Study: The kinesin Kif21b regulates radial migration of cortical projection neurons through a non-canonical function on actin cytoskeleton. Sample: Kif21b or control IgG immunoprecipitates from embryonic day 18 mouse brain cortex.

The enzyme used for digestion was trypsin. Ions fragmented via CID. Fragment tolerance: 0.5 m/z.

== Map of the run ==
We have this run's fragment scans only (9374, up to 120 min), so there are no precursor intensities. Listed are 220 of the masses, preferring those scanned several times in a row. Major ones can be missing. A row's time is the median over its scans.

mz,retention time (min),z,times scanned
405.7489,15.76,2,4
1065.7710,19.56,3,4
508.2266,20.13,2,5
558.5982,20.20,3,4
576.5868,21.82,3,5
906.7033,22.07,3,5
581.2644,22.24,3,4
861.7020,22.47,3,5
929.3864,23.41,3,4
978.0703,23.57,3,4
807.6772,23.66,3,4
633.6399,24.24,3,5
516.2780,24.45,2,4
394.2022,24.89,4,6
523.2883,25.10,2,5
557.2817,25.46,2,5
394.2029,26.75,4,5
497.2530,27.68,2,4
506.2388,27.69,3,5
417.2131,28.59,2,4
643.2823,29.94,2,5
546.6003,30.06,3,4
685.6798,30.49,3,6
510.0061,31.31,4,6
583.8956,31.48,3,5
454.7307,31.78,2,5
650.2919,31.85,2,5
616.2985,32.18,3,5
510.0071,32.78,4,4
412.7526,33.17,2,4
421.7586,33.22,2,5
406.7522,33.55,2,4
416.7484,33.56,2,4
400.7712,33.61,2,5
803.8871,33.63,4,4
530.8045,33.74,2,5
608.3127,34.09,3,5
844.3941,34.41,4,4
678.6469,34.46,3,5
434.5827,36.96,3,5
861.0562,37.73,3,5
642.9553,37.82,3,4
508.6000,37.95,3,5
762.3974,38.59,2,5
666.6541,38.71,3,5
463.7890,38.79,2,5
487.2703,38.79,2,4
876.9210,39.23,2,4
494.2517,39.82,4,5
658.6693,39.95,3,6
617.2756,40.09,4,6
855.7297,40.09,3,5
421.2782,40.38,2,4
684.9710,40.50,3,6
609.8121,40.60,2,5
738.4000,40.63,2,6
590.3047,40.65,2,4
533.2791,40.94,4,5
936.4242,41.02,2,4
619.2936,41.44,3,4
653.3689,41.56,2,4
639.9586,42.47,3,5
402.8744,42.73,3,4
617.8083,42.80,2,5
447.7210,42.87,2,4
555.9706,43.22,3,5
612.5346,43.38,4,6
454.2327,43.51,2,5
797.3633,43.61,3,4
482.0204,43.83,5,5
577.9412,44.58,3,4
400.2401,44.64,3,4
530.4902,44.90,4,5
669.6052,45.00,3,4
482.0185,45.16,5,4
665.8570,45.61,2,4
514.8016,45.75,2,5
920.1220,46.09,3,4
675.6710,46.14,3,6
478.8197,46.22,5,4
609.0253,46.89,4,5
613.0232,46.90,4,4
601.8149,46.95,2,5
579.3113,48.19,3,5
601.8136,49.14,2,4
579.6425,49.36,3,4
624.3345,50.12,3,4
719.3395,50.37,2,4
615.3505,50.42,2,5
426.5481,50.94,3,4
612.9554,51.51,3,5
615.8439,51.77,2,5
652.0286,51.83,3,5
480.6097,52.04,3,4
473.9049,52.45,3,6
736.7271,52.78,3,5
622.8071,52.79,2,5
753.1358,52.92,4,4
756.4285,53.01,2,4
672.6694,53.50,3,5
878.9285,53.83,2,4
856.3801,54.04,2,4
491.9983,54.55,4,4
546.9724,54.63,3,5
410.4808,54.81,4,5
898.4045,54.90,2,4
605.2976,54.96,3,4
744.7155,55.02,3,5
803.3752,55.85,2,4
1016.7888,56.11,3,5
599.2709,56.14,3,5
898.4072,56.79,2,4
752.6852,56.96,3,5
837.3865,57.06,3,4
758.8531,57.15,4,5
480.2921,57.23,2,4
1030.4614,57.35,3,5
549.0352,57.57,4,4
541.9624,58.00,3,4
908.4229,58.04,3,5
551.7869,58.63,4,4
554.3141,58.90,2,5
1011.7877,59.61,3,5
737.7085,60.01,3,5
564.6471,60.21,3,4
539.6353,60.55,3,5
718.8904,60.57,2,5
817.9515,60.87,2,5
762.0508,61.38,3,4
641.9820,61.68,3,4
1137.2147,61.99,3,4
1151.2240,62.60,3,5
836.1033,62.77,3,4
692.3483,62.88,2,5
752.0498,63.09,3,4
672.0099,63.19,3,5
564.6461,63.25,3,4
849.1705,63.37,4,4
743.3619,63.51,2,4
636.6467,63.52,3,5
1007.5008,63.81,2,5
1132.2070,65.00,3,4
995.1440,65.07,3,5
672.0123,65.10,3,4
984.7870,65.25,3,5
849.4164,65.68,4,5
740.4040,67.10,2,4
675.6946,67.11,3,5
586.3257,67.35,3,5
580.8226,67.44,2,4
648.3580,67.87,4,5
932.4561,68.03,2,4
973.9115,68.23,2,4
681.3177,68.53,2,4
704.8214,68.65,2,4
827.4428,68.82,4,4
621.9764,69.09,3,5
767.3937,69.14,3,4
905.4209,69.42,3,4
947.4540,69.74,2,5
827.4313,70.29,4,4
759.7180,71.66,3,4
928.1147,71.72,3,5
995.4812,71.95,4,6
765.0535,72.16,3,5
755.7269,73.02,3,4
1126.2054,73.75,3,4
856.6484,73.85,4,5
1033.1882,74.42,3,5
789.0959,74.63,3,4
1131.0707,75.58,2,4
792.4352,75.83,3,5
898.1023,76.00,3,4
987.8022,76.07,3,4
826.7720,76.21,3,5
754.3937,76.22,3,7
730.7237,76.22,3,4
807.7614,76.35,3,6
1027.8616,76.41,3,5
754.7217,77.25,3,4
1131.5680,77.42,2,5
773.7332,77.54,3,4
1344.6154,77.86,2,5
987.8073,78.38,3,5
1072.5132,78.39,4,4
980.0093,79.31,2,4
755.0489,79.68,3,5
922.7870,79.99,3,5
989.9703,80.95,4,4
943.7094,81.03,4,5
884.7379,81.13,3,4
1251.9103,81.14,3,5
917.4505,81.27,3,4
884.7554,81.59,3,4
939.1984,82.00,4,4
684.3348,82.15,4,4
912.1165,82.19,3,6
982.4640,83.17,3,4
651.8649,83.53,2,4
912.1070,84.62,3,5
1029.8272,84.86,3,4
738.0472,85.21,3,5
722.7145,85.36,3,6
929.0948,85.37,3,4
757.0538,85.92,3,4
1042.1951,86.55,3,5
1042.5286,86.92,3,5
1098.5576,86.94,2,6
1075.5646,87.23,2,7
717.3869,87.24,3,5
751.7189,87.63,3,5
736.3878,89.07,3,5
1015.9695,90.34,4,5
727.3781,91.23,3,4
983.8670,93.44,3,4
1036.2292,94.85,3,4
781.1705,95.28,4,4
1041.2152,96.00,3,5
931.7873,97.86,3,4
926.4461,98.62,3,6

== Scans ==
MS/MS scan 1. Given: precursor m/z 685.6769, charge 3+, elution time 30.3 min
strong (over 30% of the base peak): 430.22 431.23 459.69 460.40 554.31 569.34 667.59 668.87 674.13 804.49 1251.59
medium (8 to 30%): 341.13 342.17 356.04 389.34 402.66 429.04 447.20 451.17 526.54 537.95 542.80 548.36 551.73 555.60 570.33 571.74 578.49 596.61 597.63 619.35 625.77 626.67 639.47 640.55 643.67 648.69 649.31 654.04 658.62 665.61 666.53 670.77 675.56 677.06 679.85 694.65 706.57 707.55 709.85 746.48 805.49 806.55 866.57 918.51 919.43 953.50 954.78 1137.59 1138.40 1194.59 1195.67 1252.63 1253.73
Marked peaks: {"447.20": "y4", "548.36": "y5 +T", "619.35": "y6 +A", "706.57": "y7 +S", "866.57": "y8 +C(+57.02)", "953.50": "y9 +S", "1137.59": "y11 +PS", "569.34": "y11++", "1194.59": "y12 +G", "1251.59": "y13 +G", "626.67": "y13++", "554.31": "b5", "667.59": "b6 +L", "804.49": "b7 +H", "431.23": "b8++ +G", "918.51": "b9 +G", "459.69": "b9++", "675.56": "b13++", "666.53": "b13-H2O++", "639.47": "a6", "679.85": "prec-H2O+++", "707.55": "y7 isotope", "805.49": "b7 isotope", "1138.40": "y11 isotope", "1252.63": "y13 isotope"}
Plausible peptides:
1. RVLGQLHGGPSSC(+57.02)SATGTNR	99%
Source protein: Protease 1 (P15636, Achromobacter lyticus), a common contaminant

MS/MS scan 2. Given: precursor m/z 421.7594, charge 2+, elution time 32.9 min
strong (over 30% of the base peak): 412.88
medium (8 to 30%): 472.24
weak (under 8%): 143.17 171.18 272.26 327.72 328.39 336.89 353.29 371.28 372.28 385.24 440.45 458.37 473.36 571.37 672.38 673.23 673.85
Marked peaks: {"385.24": "y3 +LPR", "472.24": "y4 +S", "672.38": "y6 +TV", "336.89": "y6++", "171.18": "b2 +VA", "371.28": "b4 +TV", "458.37": "b5 +S", "327.72": "y6-H2O++", "353.29": "b4-H2O", "412.88": "prec-H2O++", "473.36": "y4 isotope", "673.23": "y6 isotope"}
Plausible peptides:
1. VATVSLPR	99%
Source protein: Trypsin (P00761, Sus scrofa), a common contaminant

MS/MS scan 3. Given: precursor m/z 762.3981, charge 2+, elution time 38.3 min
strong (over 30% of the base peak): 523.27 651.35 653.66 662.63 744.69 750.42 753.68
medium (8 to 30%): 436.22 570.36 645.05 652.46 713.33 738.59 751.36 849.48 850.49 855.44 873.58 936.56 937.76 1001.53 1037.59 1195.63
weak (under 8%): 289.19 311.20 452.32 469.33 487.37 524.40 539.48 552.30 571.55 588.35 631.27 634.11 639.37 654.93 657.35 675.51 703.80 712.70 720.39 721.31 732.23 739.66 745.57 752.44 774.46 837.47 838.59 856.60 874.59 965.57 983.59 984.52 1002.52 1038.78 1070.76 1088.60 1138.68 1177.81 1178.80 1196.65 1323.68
Marked peaks: {"289.19": "y2 +NR", "436.22": "y3 +F", "523.27": "y4 +S", "651.35": "y5 +Q", "750.42": "y6 +V", "849.48": "y7 +V", "936.56": "y8 +S", "1037.59": "y9 +T", "1138.68": "y10 +T", "1195.63": "y11 +G", "1323.68": "y12 +Q", "662.63": "y12++", "713.33": "y13++ +T", "487.37": "b5", "588.35": "b6 +T", "675.51": "b7 +S", "774.46": "b8 +V", "873.58": "b9 +V", "1001.53": "b10 +Q", "1088.60": "b11 +S", "311.20": "b3-H2O", "469.33": "b5-H2O", "570.36": "b6-H2O", "657.35": "b7-H2O", "855.44": "b9-H2O", "983.59": "b10-H2O", "753.68": "prec-H2O++", "524.40": "y4 isotope", "571.55": "b6-H2O isotope", "652.46": "y5 isotope", "751.36": "y6 isotope", "874.59": "b9 isotope", "1002.52": "b10 isotope", "1038.78": "y9 isotope", "1196.65": "y11 isotope"}
Plausible peptides:
1. VTQGTTSVVQSFNR	99%

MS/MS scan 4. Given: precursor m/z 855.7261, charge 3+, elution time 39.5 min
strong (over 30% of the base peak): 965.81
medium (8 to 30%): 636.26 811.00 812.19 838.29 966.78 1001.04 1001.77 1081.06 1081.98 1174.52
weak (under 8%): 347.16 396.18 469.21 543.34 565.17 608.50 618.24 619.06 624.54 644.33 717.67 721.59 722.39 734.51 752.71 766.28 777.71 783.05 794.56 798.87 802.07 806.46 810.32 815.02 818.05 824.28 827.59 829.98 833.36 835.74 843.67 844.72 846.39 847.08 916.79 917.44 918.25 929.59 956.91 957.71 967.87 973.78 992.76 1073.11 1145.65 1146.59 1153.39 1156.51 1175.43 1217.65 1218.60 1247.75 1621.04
Marked peaks: {"734.51": "y8", "624.54": "y13++", "717.67": "y15++ +SV", "810.32": "y17++ +SV", "965.81": "y20++ +PNV", "1001.04": "y21++ +A", "1081.06": "y22++ +C(+57.02)", "1145.65": "y23++ +E", "1174.52": "y24++ +G", "1217.65": "y25++ +S", "565.17": "b5", "636.26": "b6 +A", "618.24": "b6-H2O", "619.06": "b6-H2O isotope"}
Plausible peptides:
1. MSGEC(+57.02)APNVSVSVSTSHTTISGGGSR	99%
Source protein: Keratin, type II cytoskeletal 1 (KRT1, P04264, Homo sapiens) (or a close relative), a common contaminant

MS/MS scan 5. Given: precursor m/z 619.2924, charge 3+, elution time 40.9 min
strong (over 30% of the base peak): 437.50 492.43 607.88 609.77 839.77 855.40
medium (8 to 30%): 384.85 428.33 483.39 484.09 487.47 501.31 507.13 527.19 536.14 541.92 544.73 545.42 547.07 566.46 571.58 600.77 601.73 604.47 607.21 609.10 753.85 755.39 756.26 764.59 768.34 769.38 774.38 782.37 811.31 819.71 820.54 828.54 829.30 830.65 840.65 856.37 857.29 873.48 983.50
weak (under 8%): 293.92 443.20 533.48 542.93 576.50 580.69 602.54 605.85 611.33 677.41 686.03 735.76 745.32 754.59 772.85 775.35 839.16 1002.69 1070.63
Against scan 3, the neutral mass is about 332.07 Da heavier. Recurring here: that scan's b5, b8 and b9. Moved by the same mass, divided by the ion's charge: that scan's y3 to 768.34 (y6 here), y4 to 855.40 (y7 here), y5 to 983.50 (y8 here), y12++ to 828.54 (y15++ here).
Marked peaks: {"293.92": "y2 +DC(+57.02)", "507.13": "y4 +RG", "768.34": "y6 +FN", "384.85": "y6++", "855.40": "y7 +S", "983.50": "y8 +Q", "492.43": "y8++", "541.92": "y9++ +V", "735.76": "y13++", "764.59": "y14++ +G", "828.54": "y15++ +Q", "487.47": "b5", "774.38": "b8 +TSV", "873.48": "b9 +V", "437.50": "b9++", "501.31": "b10++ +Q", "544.73": "b11++ +S", "753.85": "b14++ +FNR", "782.37": "b15++ +G", "839.77": "b16++ +D", "1070.63": "b11-H2O", "609.77": "b12-H2O++", "830.65": "b16-H2O++", "428.33": "y7++ or b9-H2O++", "775.35": "b8 isotope", "856.37": "y7 isotope"}
Plausible peptides:
1. VTQGTTSVVQSFNRGDC(+57.02)	99%

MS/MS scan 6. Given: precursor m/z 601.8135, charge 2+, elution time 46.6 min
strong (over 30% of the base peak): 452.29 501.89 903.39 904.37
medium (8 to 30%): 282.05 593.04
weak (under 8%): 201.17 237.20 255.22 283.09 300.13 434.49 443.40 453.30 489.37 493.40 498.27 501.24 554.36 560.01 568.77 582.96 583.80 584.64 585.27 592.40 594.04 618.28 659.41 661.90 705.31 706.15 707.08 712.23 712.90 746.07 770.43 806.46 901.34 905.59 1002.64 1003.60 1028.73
Marked peaks: {"489.37": "y3 +WQR", "618.28": "y4 +E", "705.31": "y5 +S", "903.39": "y7 +PT", "452.29": "y7++", "1002.64": "y8 +V", "501.89": "y8++", "300.13": "b3 +LSV", "498.27": "b5 +PT", "585.27": "b6 +S", "443.40": "y7-H2O++", "282.05": "b3-H2O", "593.04": "prec-H2O++", "706.15": "y5 isotope", "904.37": "y7 isotope", "1003.60": "y8 isotope"}
Plausible peptides:
1. LSVPTSEWQR	99%

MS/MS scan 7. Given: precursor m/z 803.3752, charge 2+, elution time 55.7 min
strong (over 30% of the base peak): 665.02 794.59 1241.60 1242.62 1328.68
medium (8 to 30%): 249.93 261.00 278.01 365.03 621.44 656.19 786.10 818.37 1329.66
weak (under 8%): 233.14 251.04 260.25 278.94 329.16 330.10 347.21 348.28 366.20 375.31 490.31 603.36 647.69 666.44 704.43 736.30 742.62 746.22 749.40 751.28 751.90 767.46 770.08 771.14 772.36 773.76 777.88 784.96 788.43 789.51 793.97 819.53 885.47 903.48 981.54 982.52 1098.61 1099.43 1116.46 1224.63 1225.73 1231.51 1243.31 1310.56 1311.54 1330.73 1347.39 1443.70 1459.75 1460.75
Marked peaks: {"260.25": "y2 +LK", "490.31": "y4 +DD", "603.36": "y5 +I", "704.43": "y6 +T", "818.37": "y7 +N", "981.54": "y8 +Y", "1241.60": "y10 +PY", "621.44": "y10++", "1328.68": "y11 +S", "665.02": "y11++", "278.01": "b2 +NY", "365.03": "b3 +S", "788.43": "b6 +PYY", "1459.75": "b12", "1224.63": "y10-NH3", "261.00": "b2-NH3", "347.21": "b3-H2O", "885.47": "b7-NH3", "1099.43": "b9-NH3", "794.59": "prec-H2O++", "366.20": "b3 isotope", "789.51": "b6 isotope", "819.53": "y7 isotope", "1225.73": "y10-NH3 isotope", "1242.62": "y10 isotope", "1329.66": "y11 isotope", "1460.75": "b12 isotope"}
Plausible peptides:
1. NYSPYYNTIDDLK	99%
Source protein: Keratin, type I cytoskeletal 9 (KRT9, P35527, Homo sapiens) (or a close relative), a common contaminant

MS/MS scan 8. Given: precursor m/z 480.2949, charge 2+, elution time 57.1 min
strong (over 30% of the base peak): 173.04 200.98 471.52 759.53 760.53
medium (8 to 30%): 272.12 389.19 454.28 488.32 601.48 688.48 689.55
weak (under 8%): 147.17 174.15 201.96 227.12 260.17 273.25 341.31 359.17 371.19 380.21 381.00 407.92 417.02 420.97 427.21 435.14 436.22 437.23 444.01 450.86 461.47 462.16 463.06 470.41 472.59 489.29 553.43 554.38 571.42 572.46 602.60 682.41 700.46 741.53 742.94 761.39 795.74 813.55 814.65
Marked peaks: {"260.17": "y2 +IK", "389.19": "y3 +E", "488.32": "y4 +V", "601.48": "y5 +L", "688.48": "y6 +S", "759.53": "y7 +A", "380.21": "y7++", "200.98": "b2 +SL", "272.12": "b3 +A", "359.17": "b4 +S", "571.42": "b6 +LV", "700.46": "b7 +E", "813.55": "b8 +I", "470.41": "y4-H2O", "454.28": "b5-H2O", "553.43": "b6-H2O", "682.41": "b7-H2O", "173.04": "a2", "471.52": "prec-H2O++", "489.29": "y4 isotope", "554.38": "b6-H2O isotope", "572.46": "b6 isotope", "602.60": "y5 isotope", "689.55": "y6 isotope", "760.53": "y7 isotope", "814.65": "b8 isotope"}
Plausible peptides:
1. SLASLVEIK	99%
Source protein: Kinesin-like protein KIF21B (Kif21b, Q9QXL1)

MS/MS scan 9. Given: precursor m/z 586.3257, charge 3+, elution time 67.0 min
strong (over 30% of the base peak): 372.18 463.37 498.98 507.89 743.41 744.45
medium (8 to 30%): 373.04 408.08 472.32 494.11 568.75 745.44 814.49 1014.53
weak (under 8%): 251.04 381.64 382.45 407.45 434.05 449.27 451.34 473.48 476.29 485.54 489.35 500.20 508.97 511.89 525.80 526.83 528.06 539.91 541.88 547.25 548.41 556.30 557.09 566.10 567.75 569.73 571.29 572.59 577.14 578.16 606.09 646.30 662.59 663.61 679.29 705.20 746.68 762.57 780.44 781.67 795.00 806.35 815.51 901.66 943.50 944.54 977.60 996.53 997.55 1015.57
Marked peaks: {"547.25": "y5", "646.30": "y6 +V", "743.41": "y7 +P", "372.18": "y7++", "814.49": "y8 +A", "408.08": "y8++", "977.60": "y9 +Y", "489.35": "y9++", "539.91": "y10++ +T", "251.04": "b2 +IH", "679.29": "b6", "780.44": "b7 +T", "943.50": "b8 +Y", "472.32": "b8++", "1014.53": "b9 +A", "507.89": "b9++", "556.30": "b10++ +P", "463.37": "b8-H2O++", "996.53": "b9-H2O", "498.98": "b9-H2O++", "744.45": "y7 isotope", "815.51": "y8 isotope", "997.55": "b9-H2O isotope", "1015.57": "b9 isotope"}
Plausible peptides:
1. IHFPLATYAPVISAEK	99%
Source protein: Tubulin alpha-1A chain (Tuba1a, P68369) (or a close relative)

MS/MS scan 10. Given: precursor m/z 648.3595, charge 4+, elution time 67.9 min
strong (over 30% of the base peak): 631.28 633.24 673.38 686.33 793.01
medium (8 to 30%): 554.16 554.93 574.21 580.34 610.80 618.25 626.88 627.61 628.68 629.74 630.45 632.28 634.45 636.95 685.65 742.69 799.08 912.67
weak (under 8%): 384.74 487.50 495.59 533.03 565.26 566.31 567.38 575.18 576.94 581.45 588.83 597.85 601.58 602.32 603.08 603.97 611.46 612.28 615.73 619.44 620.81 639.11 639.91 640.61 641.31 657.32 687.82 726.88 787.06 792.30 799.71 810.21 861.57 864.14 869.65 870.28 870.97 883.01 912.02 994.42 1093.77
Marked peaks: {"566.31": "y5", "580.34": "y10++", "686.33": "y13++ +GGP", "742.69": "y14++ +L", "799.08": "y15++ +L", "912.02": "y17++ +PE", "673.38": "y19+++ +PP", "574.21": "b5", "994.42": "b9", "554.16": "b10++ +L", "610.80": "b11++ +L", "883.01": "b17++", "630.45": "b12-H2O++", "575.18": "b5 isotope"}
Plausible peptides:
1. SKPTC(+57.02)PPPELLGGPSVFIFPPKPK	99%

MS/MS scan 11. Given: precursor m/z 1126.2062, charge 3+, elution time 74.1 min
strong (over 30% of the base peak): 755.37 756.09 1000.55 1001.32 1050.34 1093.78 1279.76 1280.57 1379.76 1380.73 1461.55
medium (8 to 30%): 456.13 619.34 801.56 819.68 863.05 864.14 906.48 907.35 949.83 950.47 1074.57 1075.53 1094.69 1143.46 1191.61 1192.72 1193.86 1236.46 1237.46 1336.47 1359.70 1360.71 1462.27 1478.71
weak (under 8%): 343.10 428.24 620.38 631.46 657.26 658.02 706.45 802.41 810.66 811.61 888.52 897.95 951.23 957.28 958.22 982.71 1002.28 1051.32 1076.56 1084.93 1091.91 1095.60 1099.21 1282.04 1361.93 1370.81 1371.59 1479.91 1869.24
Marked peaks: {"631.46": "y6", "755.37": "y14++", "863.05": "y16++ +SQ", "949.83": "y18++ +SS", "1000.55": "y19++ +T", "1050.34": "y20++ +V", "1093.78": "y21++ +S", "1143.46": "y22++ +V", "1236.46": "y24++ +SV", "1279.76": "y25++ +S", "1336.47": "y26++ +L", "1379.76": "y27++ +S", "1461.55": "y28++ +Y", "343.10": "b4", "456.13": "b5 +L", "619.34": "b6 +Y", "706.45": "b7 +S", "1191.61": "b12", "1478.71": "b15 +SVT", "1370.81": "y27-H2O++", "801.56": "b8-H2O", "888.52": "b9-H2O", "1359.70": "b14-H2O", "428.24": "a5", "819.68": "y15++ or b8", "906.48": "b9 or y17++", "620.38": "b6 isotope", "1360.71": "b14-H2O isotope", "1479.91": "b15 isotope"}
Plausible peptides:
1. (-17.03)-QSSGLYSLSSVVSVTSSSQPVTC(+57.02)NVAHPATNTK	99%

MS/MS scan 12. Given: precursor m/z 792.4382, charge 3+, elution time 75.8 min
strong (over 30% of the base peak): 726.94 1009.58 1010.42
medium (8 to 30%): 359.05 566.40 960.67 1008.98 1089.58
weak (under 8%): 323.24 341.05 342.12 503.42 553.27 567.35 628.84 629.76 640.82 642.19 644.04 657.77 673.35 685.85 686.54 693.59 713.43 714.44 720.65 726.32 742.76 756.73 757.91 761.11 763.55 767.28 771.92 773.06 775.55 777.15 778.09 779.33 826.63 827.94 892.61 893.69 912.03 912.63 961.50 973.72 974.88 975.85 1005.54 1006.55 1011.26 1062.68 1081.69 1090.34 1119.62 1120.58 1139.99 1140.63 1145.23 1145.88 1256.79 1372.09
Compared with scan 10, the neutral mass is about 215.12 Da lighter. The peaks in common include scan 10's y5. Shifted by that mass: scan 10's b5 to 359.05 (b3 here), b9 to 779.33 (b7 here).
Marked peaks: {"566.40": "y5", "713.43": "y6 +F", "826.63": "y7 +I", "973.72": "y8 +F", "1256.79": "y11 +PSV", "628.84": "y11++", "960.67": "y18++", "1009.58": "y19++ +P", "1089.58": "y20++ +C(+57.02)", "359.05": "b3 +PTC(+57.02)", "553.27": "b5 +PP", "779.33": "b7 +PE", "1005.54": "b9 +LL", "1062.68": "b10 +G", "1119.62": "b11 +G", "567.35": "y5 isotope", "714.44": "y6 isotope", "974.88": "y8 isotope", "1006.55": "b9 isotope", "1120.58": "b11 isotope"}
Plausible peptides:
1. PTC(+57.02)PPPELLGGPSVFIFPPKPK	99%

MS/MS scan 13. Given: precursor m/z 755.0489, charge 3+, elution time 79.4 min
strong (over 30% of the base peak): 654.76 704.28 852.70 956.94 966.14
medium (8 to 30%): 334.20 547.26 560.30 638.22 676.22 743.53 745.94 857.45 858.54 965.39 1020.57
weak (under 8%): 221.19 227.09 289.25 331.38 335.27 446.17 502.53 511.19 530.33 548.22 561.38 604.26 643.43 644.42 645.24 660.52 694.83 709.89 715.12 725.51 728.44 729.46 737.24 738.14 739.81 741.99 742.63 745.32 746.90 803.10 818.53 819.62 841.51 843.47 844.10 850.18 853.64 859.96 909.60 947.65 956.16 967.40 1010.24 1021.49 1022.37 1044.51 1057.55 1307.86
Marked peaks: {"331.38": "y3 +GVR", "446.17": "y4 +N(+0.98)", "547.26": "y5 +T", "660.52": "y6 +L", "818.53": "y8 +GT", "1020.57": "y10 +N(+0.98)S", "654.76": "y12++ +TW", "704.28": "y13++ +V", "852.70": "y16++ +PVT", "965.39": "y18++ +PE", "221.19": "b2 +GY", "334.20": "b3 +L", "560.30": "b5 +PE", "857.45": "b8 +PVT", "1057.55": "b10 +VT", "909.60": "b17++", "530.33": "y5-NH3", "548.22": "y5 isotope", "561.38": "b5 isotope", "858.54": "b8 isotope", "1021.49": "y10 isotope"}
Plausible peptides:
1. GYLPEPVTVTWN(+0.98)SGTLTN(+0.98)GVR	95%

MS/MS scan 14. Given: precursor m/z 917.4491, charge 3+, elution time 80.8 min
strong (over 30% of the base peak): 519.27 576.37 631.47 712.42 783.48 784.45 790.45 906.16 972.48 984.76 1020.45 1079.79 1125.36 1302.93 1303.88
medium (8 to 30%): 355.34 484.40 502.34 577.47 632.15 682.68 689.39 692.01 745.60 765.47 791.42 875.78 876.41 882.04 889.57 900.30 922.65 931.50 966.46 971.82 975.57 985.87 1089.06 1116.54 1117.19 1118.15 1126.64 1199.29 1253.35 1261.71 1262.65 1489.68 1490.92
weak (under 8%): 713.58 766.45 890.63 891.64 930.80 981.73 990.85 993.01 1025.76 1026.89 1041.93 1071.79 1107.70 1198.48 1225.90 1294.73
Marked peaks: {"519.27": "y4", "576.37": "y5 +G", "689.39": "y6 +L", "790.45": "y7 +T", "889.57": "y8 +V", "1261.71": "y12", "631.47": "y12++", "984.76": "y18++", "1020.45": "y19++ +A", "1125.36": "y21++ +PL", "355.34": "b4", "502.34": "b5 +F", "712.42": "b7 +PL", "783.48": "b8 +A", "1489.68": "b14", "745.60": "b14++", "931.50": "b18++", "1253.35": "b24++", "1302.93": "b25++ +V", "975.57": "y18-H2O++", "765.47": "b8-H2O", "922.65": "b18-H2O++", "1107.70": "b22-H2O++", "577.47": "y5 isotope", "713.58": "b7 isotope", "784.45": "b8 isotope", "791.42": "y7 isotope", "890.63": "y8 isotope", "1262.65": "y12 isotope"}
Plausible peptides:
1. APSVFPLAP(+15.99)C(+57.02)C(+57.02)GDTPSSTVTLGC(+57.02)LVK	35%
2. other	65%

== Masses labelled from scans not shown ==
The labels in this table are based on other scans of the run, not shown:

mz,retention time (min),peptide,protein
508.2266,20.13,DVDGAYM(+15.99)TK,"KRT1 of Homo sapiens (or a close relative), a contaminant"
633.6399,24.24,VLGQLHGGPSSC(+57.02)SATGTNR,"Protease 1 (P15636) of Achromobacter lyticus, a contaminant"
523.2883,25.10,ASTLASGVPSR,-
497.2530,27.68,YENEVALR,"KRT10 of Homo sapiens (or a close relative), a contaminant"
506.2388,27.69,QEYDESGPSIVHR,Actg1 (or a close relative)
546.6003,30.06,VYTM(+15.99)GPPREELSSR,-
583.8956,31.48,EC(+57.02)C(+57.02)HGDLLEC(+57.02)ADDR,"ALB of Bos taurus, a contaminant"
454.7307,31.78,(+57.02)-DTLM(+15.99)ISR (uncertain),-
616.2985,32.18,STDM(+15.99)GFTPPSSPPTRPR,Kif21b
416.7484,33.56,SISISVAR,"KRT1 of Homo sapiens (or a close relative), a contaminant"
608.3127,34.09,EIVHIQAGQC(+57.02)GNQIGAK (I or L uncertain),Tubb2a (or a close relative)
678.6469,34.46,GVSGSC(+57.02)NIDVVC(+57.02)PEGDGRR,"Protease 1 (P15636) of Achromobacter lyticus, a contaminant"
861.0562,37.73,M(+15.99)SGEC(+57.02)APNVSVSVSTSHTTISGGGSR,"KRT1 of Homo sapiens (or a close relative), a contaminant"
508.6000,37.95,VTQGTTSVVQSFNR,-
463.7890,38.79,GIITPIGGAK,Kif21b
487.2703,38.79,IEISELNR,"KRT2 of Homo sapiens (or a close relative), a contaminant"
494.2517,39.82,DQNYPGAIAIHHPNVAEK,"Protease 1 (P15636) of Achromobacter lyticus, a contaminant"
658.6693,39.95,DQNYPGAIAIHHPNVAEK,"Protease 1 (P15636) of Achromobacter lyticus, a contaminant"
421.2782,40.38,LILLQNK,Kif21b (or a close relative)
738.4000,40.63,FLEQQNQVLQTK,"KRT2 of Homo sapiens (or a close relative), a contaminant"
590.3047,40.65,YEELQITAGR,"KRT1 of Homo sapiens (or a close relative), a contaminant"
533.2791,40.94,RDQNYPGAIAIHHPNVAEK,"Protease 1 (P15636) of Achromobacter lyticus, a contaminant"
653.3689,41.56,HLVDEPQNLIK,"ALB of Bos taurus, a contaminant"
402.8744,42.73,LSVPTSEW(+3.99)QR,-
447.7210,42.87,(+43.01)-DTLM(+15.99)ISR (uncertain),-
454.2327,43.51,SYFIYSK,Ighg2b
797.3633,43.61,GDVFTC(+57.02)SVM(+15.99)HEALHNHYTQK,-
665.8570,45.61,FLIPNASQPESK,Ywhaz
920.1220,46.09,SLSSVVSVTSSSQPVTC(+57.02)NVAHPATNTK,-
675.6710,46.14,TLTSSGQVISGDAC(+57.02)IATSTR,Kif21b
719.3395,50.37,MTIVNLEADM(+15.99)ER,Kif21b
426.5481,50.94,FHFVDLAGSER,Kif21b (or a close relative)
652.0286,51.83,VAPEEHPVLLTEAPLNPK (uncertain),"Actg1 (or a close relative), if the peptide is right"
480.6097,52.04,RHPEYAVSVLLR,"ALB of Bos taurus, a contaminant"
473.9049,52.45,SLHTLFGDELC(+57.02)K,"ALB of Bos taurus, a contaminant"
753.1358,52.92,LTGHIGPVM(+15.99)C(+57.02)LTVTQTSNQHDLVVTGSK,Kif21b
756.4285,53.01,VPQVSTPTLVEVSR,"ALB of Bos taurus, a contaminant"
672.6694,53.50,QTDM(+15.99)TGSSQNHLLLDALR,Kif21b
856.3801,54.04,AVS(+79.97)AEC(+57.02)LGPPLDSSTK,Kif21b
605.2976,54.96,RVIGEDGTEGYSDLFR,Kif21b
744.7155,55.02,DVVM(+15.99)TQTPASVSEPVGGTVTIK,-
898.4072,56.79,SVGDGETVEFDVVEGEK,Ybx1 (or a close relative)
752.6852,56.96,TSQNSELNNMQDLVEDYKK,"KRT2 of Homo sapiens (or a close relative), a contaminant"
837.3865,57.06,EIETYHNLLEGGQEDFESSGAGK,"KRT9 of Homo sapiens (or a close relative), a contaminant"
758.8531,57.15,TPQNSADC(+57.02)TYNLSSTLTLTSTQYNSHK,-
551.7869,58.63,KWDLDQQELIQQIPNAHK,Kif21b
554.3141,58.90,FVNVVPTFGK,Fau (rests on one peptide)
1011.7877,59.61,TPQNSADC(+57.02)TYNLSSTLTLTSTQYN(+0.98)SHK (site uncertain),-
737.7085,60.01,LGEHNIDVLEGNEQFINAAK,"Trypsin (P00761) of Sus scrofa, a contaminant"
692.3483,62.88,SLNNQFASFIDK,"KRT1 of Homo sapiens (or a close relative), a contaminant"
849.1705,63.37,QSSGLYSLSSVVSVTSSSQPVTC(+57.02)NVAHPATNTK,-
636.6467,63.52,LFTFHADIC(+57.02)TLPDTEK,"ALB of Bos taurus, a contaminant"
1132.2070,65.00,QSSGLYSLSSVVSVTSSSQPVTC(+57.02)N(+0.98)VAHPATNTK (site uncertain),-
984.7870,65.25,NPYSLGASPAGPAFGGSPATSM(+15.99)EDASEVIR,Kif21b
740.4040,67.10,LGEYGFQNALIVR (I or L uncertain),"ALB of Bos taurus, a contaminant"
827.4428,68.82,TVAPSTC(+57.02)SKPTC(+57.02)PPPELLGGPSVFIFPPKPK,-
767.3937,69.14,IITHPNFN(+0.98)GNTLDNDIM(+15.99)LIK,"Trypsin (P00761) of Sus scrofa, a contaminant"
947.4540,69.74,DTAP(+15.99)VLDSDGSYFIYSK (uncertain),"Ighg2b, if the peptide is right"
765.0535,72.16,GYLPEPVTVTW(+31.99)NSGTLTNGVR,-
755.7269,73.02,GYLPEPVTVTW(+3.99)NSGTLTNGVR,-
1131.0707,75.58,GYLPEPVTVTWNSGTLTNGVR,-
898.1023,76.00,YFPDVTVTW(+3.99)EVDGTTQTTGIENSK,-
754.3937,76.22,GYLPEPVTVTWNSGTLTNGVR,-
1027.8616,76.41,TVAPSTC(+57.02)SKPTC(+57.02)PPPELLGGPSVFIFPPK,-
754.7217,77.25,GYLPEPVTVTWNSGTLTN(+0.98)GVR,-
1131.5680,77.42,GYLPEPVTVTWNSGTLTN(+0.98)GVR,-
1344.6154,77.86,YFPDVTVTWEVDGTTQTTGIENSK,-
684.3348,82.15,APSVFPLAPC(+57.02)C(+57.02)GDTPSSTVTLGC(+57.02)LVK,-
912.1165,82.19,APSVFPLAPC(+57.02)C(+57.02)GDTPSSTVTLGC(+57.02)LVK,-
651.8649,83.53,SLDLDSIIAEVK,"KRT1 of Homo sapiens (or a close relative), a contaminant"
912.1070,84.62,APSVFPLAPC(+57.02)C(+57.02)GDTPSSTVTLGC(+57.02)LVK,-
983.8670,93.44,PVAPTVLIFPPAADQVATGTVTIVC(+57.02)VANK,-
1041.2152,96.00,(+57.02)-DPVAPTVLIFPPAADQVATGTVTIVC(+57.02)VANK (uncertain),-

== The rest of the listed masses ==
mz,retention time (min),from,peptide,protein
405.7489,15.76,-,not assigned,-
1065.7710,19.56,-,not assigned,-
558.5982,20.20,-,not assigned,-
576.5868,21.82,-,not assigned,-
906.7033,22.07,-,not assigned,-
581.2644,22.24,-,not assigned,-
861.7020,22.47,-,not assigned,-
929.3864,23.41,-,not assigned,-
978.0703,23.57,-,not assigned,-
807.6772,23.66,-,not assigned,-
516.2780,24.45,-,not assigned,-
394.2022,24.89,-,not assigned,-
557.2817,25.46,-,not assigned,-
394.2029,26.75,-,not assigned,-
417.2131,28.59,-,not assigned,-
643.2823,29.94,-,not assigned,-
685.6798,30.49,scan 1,RVLGQLHGGPSSC(+57.02)SATGTNR,"Protease 1 (P15636) of Achromobacter lyticus, a contaminant"
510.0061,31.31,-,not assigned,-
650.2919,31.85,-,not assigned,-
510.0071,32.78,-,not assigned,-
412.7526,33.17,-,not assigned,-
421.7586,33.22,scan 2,VATVSLPR,"Trypsin (P00761) of Sus scrofa, a contaminant"
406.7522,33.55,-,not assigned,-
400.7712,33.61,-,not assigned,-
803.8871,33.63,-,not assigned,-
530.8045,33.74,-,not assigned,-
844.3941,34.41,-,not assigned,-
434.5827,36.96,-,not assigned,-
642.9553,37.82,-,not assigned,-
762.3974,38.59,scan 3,VTQGTTSVVQSFNR,-
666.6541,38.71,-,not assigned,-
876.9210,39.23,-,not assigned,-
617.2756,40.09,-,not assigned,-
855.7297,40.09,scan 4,MSGEC(+57.02)APNVSVSVSTSHTTISGGGSR,"KRT1 of Homo sapiens (or a close relative), a contaminant"
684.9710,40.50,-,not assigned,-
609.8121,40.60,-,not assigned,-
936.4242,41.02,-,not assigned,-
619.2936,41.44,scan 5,VTQGTTSVVQSFNRGDC(+57.02),-
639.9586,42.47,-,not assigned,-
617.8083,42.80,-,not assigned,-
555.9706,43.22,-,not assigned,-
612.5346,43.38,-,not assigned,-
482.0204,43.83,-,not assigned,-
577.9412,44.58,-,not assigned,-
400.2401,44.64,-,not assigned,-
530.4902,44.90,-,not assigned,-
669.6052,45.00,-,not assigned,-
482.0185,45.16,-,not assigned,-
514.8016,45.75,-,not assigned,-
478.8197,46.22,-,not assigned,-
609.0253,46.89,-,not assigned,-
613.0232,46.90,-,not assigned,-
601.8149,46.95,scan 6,LSVPTSEWQR,-
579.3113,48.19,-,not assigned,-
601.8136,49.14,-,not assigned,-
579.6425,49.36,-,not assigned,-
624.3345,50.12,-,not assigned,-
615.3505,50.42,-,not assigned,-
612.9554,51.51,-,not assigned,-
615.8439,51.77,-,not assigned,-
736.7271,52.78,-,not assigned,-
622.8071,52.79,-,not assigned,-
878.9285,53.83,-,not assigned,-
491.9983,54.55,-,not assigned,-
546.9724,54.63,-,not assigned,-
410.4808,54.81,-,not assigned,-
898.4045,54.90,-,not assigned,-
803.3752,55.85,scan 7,NYSPYYNTIDDLK,"KRT9 of Homo sapiens (or a close relative), a contaminant"
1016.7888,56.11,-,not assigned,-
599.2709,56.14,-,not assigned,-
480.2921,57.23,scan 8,SLASLVEIK,Kif21b
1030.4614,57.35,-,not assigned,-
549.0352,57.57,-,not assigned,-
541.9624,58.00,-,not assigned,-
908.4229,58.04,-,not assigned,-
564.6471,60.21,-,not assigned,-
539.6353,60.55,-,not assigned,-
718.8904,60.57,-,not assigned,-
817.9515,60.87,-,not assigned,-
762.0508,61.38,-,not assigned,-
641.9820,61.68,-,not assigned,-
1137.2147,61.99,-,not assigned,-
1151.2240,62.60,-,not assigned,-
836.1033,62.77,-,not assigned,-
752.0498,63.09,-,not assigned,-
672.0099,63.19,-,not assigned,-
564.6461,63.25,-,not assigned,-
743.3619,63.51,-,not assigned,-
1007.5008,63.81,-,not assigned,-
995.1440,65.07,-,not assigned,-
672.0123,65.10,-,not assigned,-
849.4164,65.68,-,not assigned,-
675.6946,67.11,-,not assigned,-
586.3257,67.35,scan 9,IHFPLATYAPVISAEK,Tuba1a (or a close relative)
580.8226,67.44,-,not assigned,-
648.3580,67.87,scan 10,SKPTC(+57.02)PPPELLGGPSVFIFPPKPK,-
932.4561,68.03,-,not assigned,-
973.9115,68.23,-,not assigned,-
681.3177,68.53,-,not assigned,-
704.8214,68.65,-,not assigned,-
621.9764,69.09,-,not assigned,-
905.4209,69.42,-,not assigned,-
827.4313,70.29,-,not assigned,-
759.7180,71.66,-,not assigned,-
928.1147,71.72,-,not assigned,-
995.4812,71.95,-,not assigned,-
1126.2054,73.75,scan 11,(-17.03)-QSSGLYSLSSVVSVTSSSQPVTC(+57.02)NVAHPATNTK,-
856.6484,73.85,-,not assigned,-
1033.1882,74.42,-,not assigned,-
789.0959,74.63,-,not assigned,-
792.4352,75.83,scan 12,PTC(+57.02)PPPELLGGPSVFIFPPKPK,-
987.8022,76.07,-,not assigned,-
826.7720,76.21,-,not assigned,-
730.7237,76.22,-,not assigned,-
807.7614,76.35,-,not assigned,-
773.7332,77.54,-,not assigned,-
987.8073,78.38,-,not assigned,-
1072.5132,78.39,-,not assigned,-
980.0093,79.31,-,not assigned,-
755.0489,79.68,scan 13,GYLPEPVTVTWN(+0.98)SGTLTN(+0.98)GVR,-
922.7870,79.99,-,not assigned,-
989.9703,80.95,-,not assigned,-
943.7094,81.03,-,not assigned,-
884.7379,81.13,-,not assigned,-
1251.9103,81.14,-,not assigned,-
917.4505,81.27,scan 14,APSVFPLAP(+15.99)C(+57.02)C(+57.02)GDTPSSTVTLGC(+57.02)LVK (only a guess),-
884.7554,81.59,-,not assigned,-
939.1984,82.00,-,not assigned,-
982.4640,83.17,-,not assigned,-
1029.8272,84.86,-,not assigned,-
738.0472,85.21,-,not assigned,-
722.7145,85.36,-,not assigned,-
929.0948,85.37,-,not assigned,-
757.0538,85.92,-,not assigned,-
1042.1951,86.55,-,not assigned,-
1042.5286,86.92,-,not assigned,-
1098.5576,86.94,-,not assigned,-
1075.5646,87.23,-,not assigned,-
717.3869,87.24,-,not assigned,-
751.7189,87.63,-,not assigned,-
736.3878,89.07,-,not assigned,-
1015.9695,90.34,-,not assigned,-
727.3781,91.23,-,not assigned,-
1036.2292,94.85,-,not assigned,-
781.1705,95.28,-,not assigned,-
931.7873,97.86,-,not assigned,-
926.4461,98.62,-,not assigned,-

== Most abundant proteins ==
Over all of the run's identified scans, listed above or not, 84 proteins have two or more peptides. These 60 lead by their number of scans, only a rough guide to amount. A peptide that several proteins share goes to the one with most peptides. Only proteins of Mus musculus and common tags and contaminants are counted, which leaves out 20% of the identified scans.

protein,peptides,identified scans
"Kinesin-like protein KIF21B (Kif21b, Q9QXL1)",69,347
"Keratin, type II cytoskeletal 1 (KRT1, P04264, Homo sapiens), a common contaminant",25,157
"Albumin (ALB, P02769, Bos taurus), a common contaminant",38,156
"Protease 1 (P15636, Achromobacter lyticus), a common contaminant",11,118
"Keratin, type I cytoskeletal 10 (KRT10, P13645, Homo sapiens), a common contaminant",25,108
"Keratin, type II cytoskeletal 2 epidermal (KRT2, P35908, Homo sapiens), a common contaminant",36,98
"Actin, cytoplasmic 2 (Actg1, P63260)",19,98
"Keratin, type I cytoskeletal 9 (KRT9, P35527, Homo sapiens), a common contaminant",24,97
"Tubulin beta-2A chain (Tubb2a, Q7TMM9)",19,50
"Trypsin (P00761, Sus scrofa), a common contaminant",9,43
"Tubulin alpha-1A chain (Tuba1a, P68369) (or a close relative)",13,40
"Keratin, type II cytoskeletal 5 (KRT5, P13647, Homo sapiens), a common contaminant",19,35
"Keratin, type I cytoskeletal 14 (KRT14, P02533, Homo sapiens), a common contaminant",16,35
"Unconventional myosin-Va (Myo5a, Q99104)",23,31
"Heat shock cognate 71 kDa protein (Hspa8, P63017)",15,31
"Dihydrolipoyllysine-residue acetyltransferase component of pyruvate dehydrogenase complex, mitochondrial (Dlat, Q8BMF4)",12,22
"14-3-3 protein epsilon (Ywhae, P62259)",10,21
"Pyruvate dehydrogenase E1 component subunit alpha, somatic form, mitochondrial (Pdha1, P35486)",9,21
"Drebrin (Dbn1, Q9QXS6)",11,20
"Keratin, type II cytoskeletal 6A (KRT6A, P02538, Homo sapiens), a common contaminant",11,19
"Pyruvate dehydrogenase E1 component subunit beta, mitochondrial (Pdhb, Q9D051)",9,18
"14-3-3 protein theta (Ywhaq, P68254)",5,14
"Tubulin beta-5 chain (Tubb5, P99024)",5,14
"14-3-3 protein zeta/delta (Ywhaz, P63101)",5,12
"Kinesin-like protein KIF21A (Kif21a, Q9QXL2)",10,11
"Microtubule-associated protein 1B (Map1b, P14873)",8,10
"14-3-3 protein gamma (Ywhag, P61982)",5,10
"Small ribosomal subunit protein eS17 (Rps17, P63276)",5,10
"Immunoglobulin heavy constant gamma 2B (Ighg2b, P01867)",4,10
"Keratin, type I cytoskeletal 16 (KRT16, P08779, Homo sapiens), a common contaminant",7,9
"Small ribosomal subunit protein uS13 (Rps18, P62270)",5,9
"Immunoglobulin G-binding protein A (spa, P38507, Staphylococcus aureus), a common contaminant",5,9
"eIF-2-alpha kinase GCN2 (Eif2ak4, Q9QZ05)",8,8
"Glutamine--fructose-6-phosphate aminotransferase [isomerizing] 1 (Gfpt1, P47856)",6,7
"Immunoglobulin G-binding protein G (spg, P06654, Streptococcus sp.), a common contaminant",4,7
"Calmodulin-1 (Calm1, P0DP26)",4,6
"Histone H1.4 (H1-4, P43274)",4,6
"Myosin-10 (Myh10, Q61879)",4,6
"Hemoglobin subunit beta-2 (Hbb-b2, P02089)",4,6
"Peptidyl-prolyl cis-trans isomerase A (Ppia, P17742)",4,6
"Myristoylated alanine-rich C-kinase substrate (Marcks, P26645)",3,6
"Ubiquitin-ribosomal protein eS31 fusion protein (Rps27a, P62983)",3,6
"Alanyl-tRNA editing protein Aarsd1 (Aarsd1, Q3THG9)",3,6
"Nucleotidyltransferase MB21D2 (Mb21d2, Q8C525)",4,5
"SCY1-like protein 2 (Scyl2, Q8CFE4)",4,5
"Alpha-S1-casein (CSN1S1, P02662, Bos taurus), a common contaminant",3,5
"Cofilin-1 (Cfl1, P18760)",2,5
"Small ribosomal subunit protein uS14 (Rps29, P62274)",2,5
"Dihydropyrimidinase-related protein 2 (Dpysl2, O08553)",4,4
"Microtubule-associated protein 2 (Map2, P20357)",4,4
"Brain acid soluble protein 1 (Basp1, Q91XV3)",4,4
"Elongation factor 1-alpha 1 (Eef1a1, P10126)",3,4
"Heat shock protein HSP 90-beta (Hsp90ab1, P11499)",3,4
"Transmembrane and coiled-coil domains protein 1 (Tmcc1, Q69ZZ6)",3,4
"Y-box-binding protein 1 (Ybx1, P62960)",3,4
"Hemoglobin subunit alpha (Hba, P01942)",2,4
"Cleavage and polyadenylation specificity factor subunit 6 (Cpsf6, Q6NVF9)",2,4
"Beta-lactoglobulin (LGB, P02754, Bos taurus), a common contaminant",2,4
"Tubulin beta-3 chain (Tubb3, Q9ERD7)",3,3
"TP53-binding protein 1 (Tp53bp1, P70399)",3,3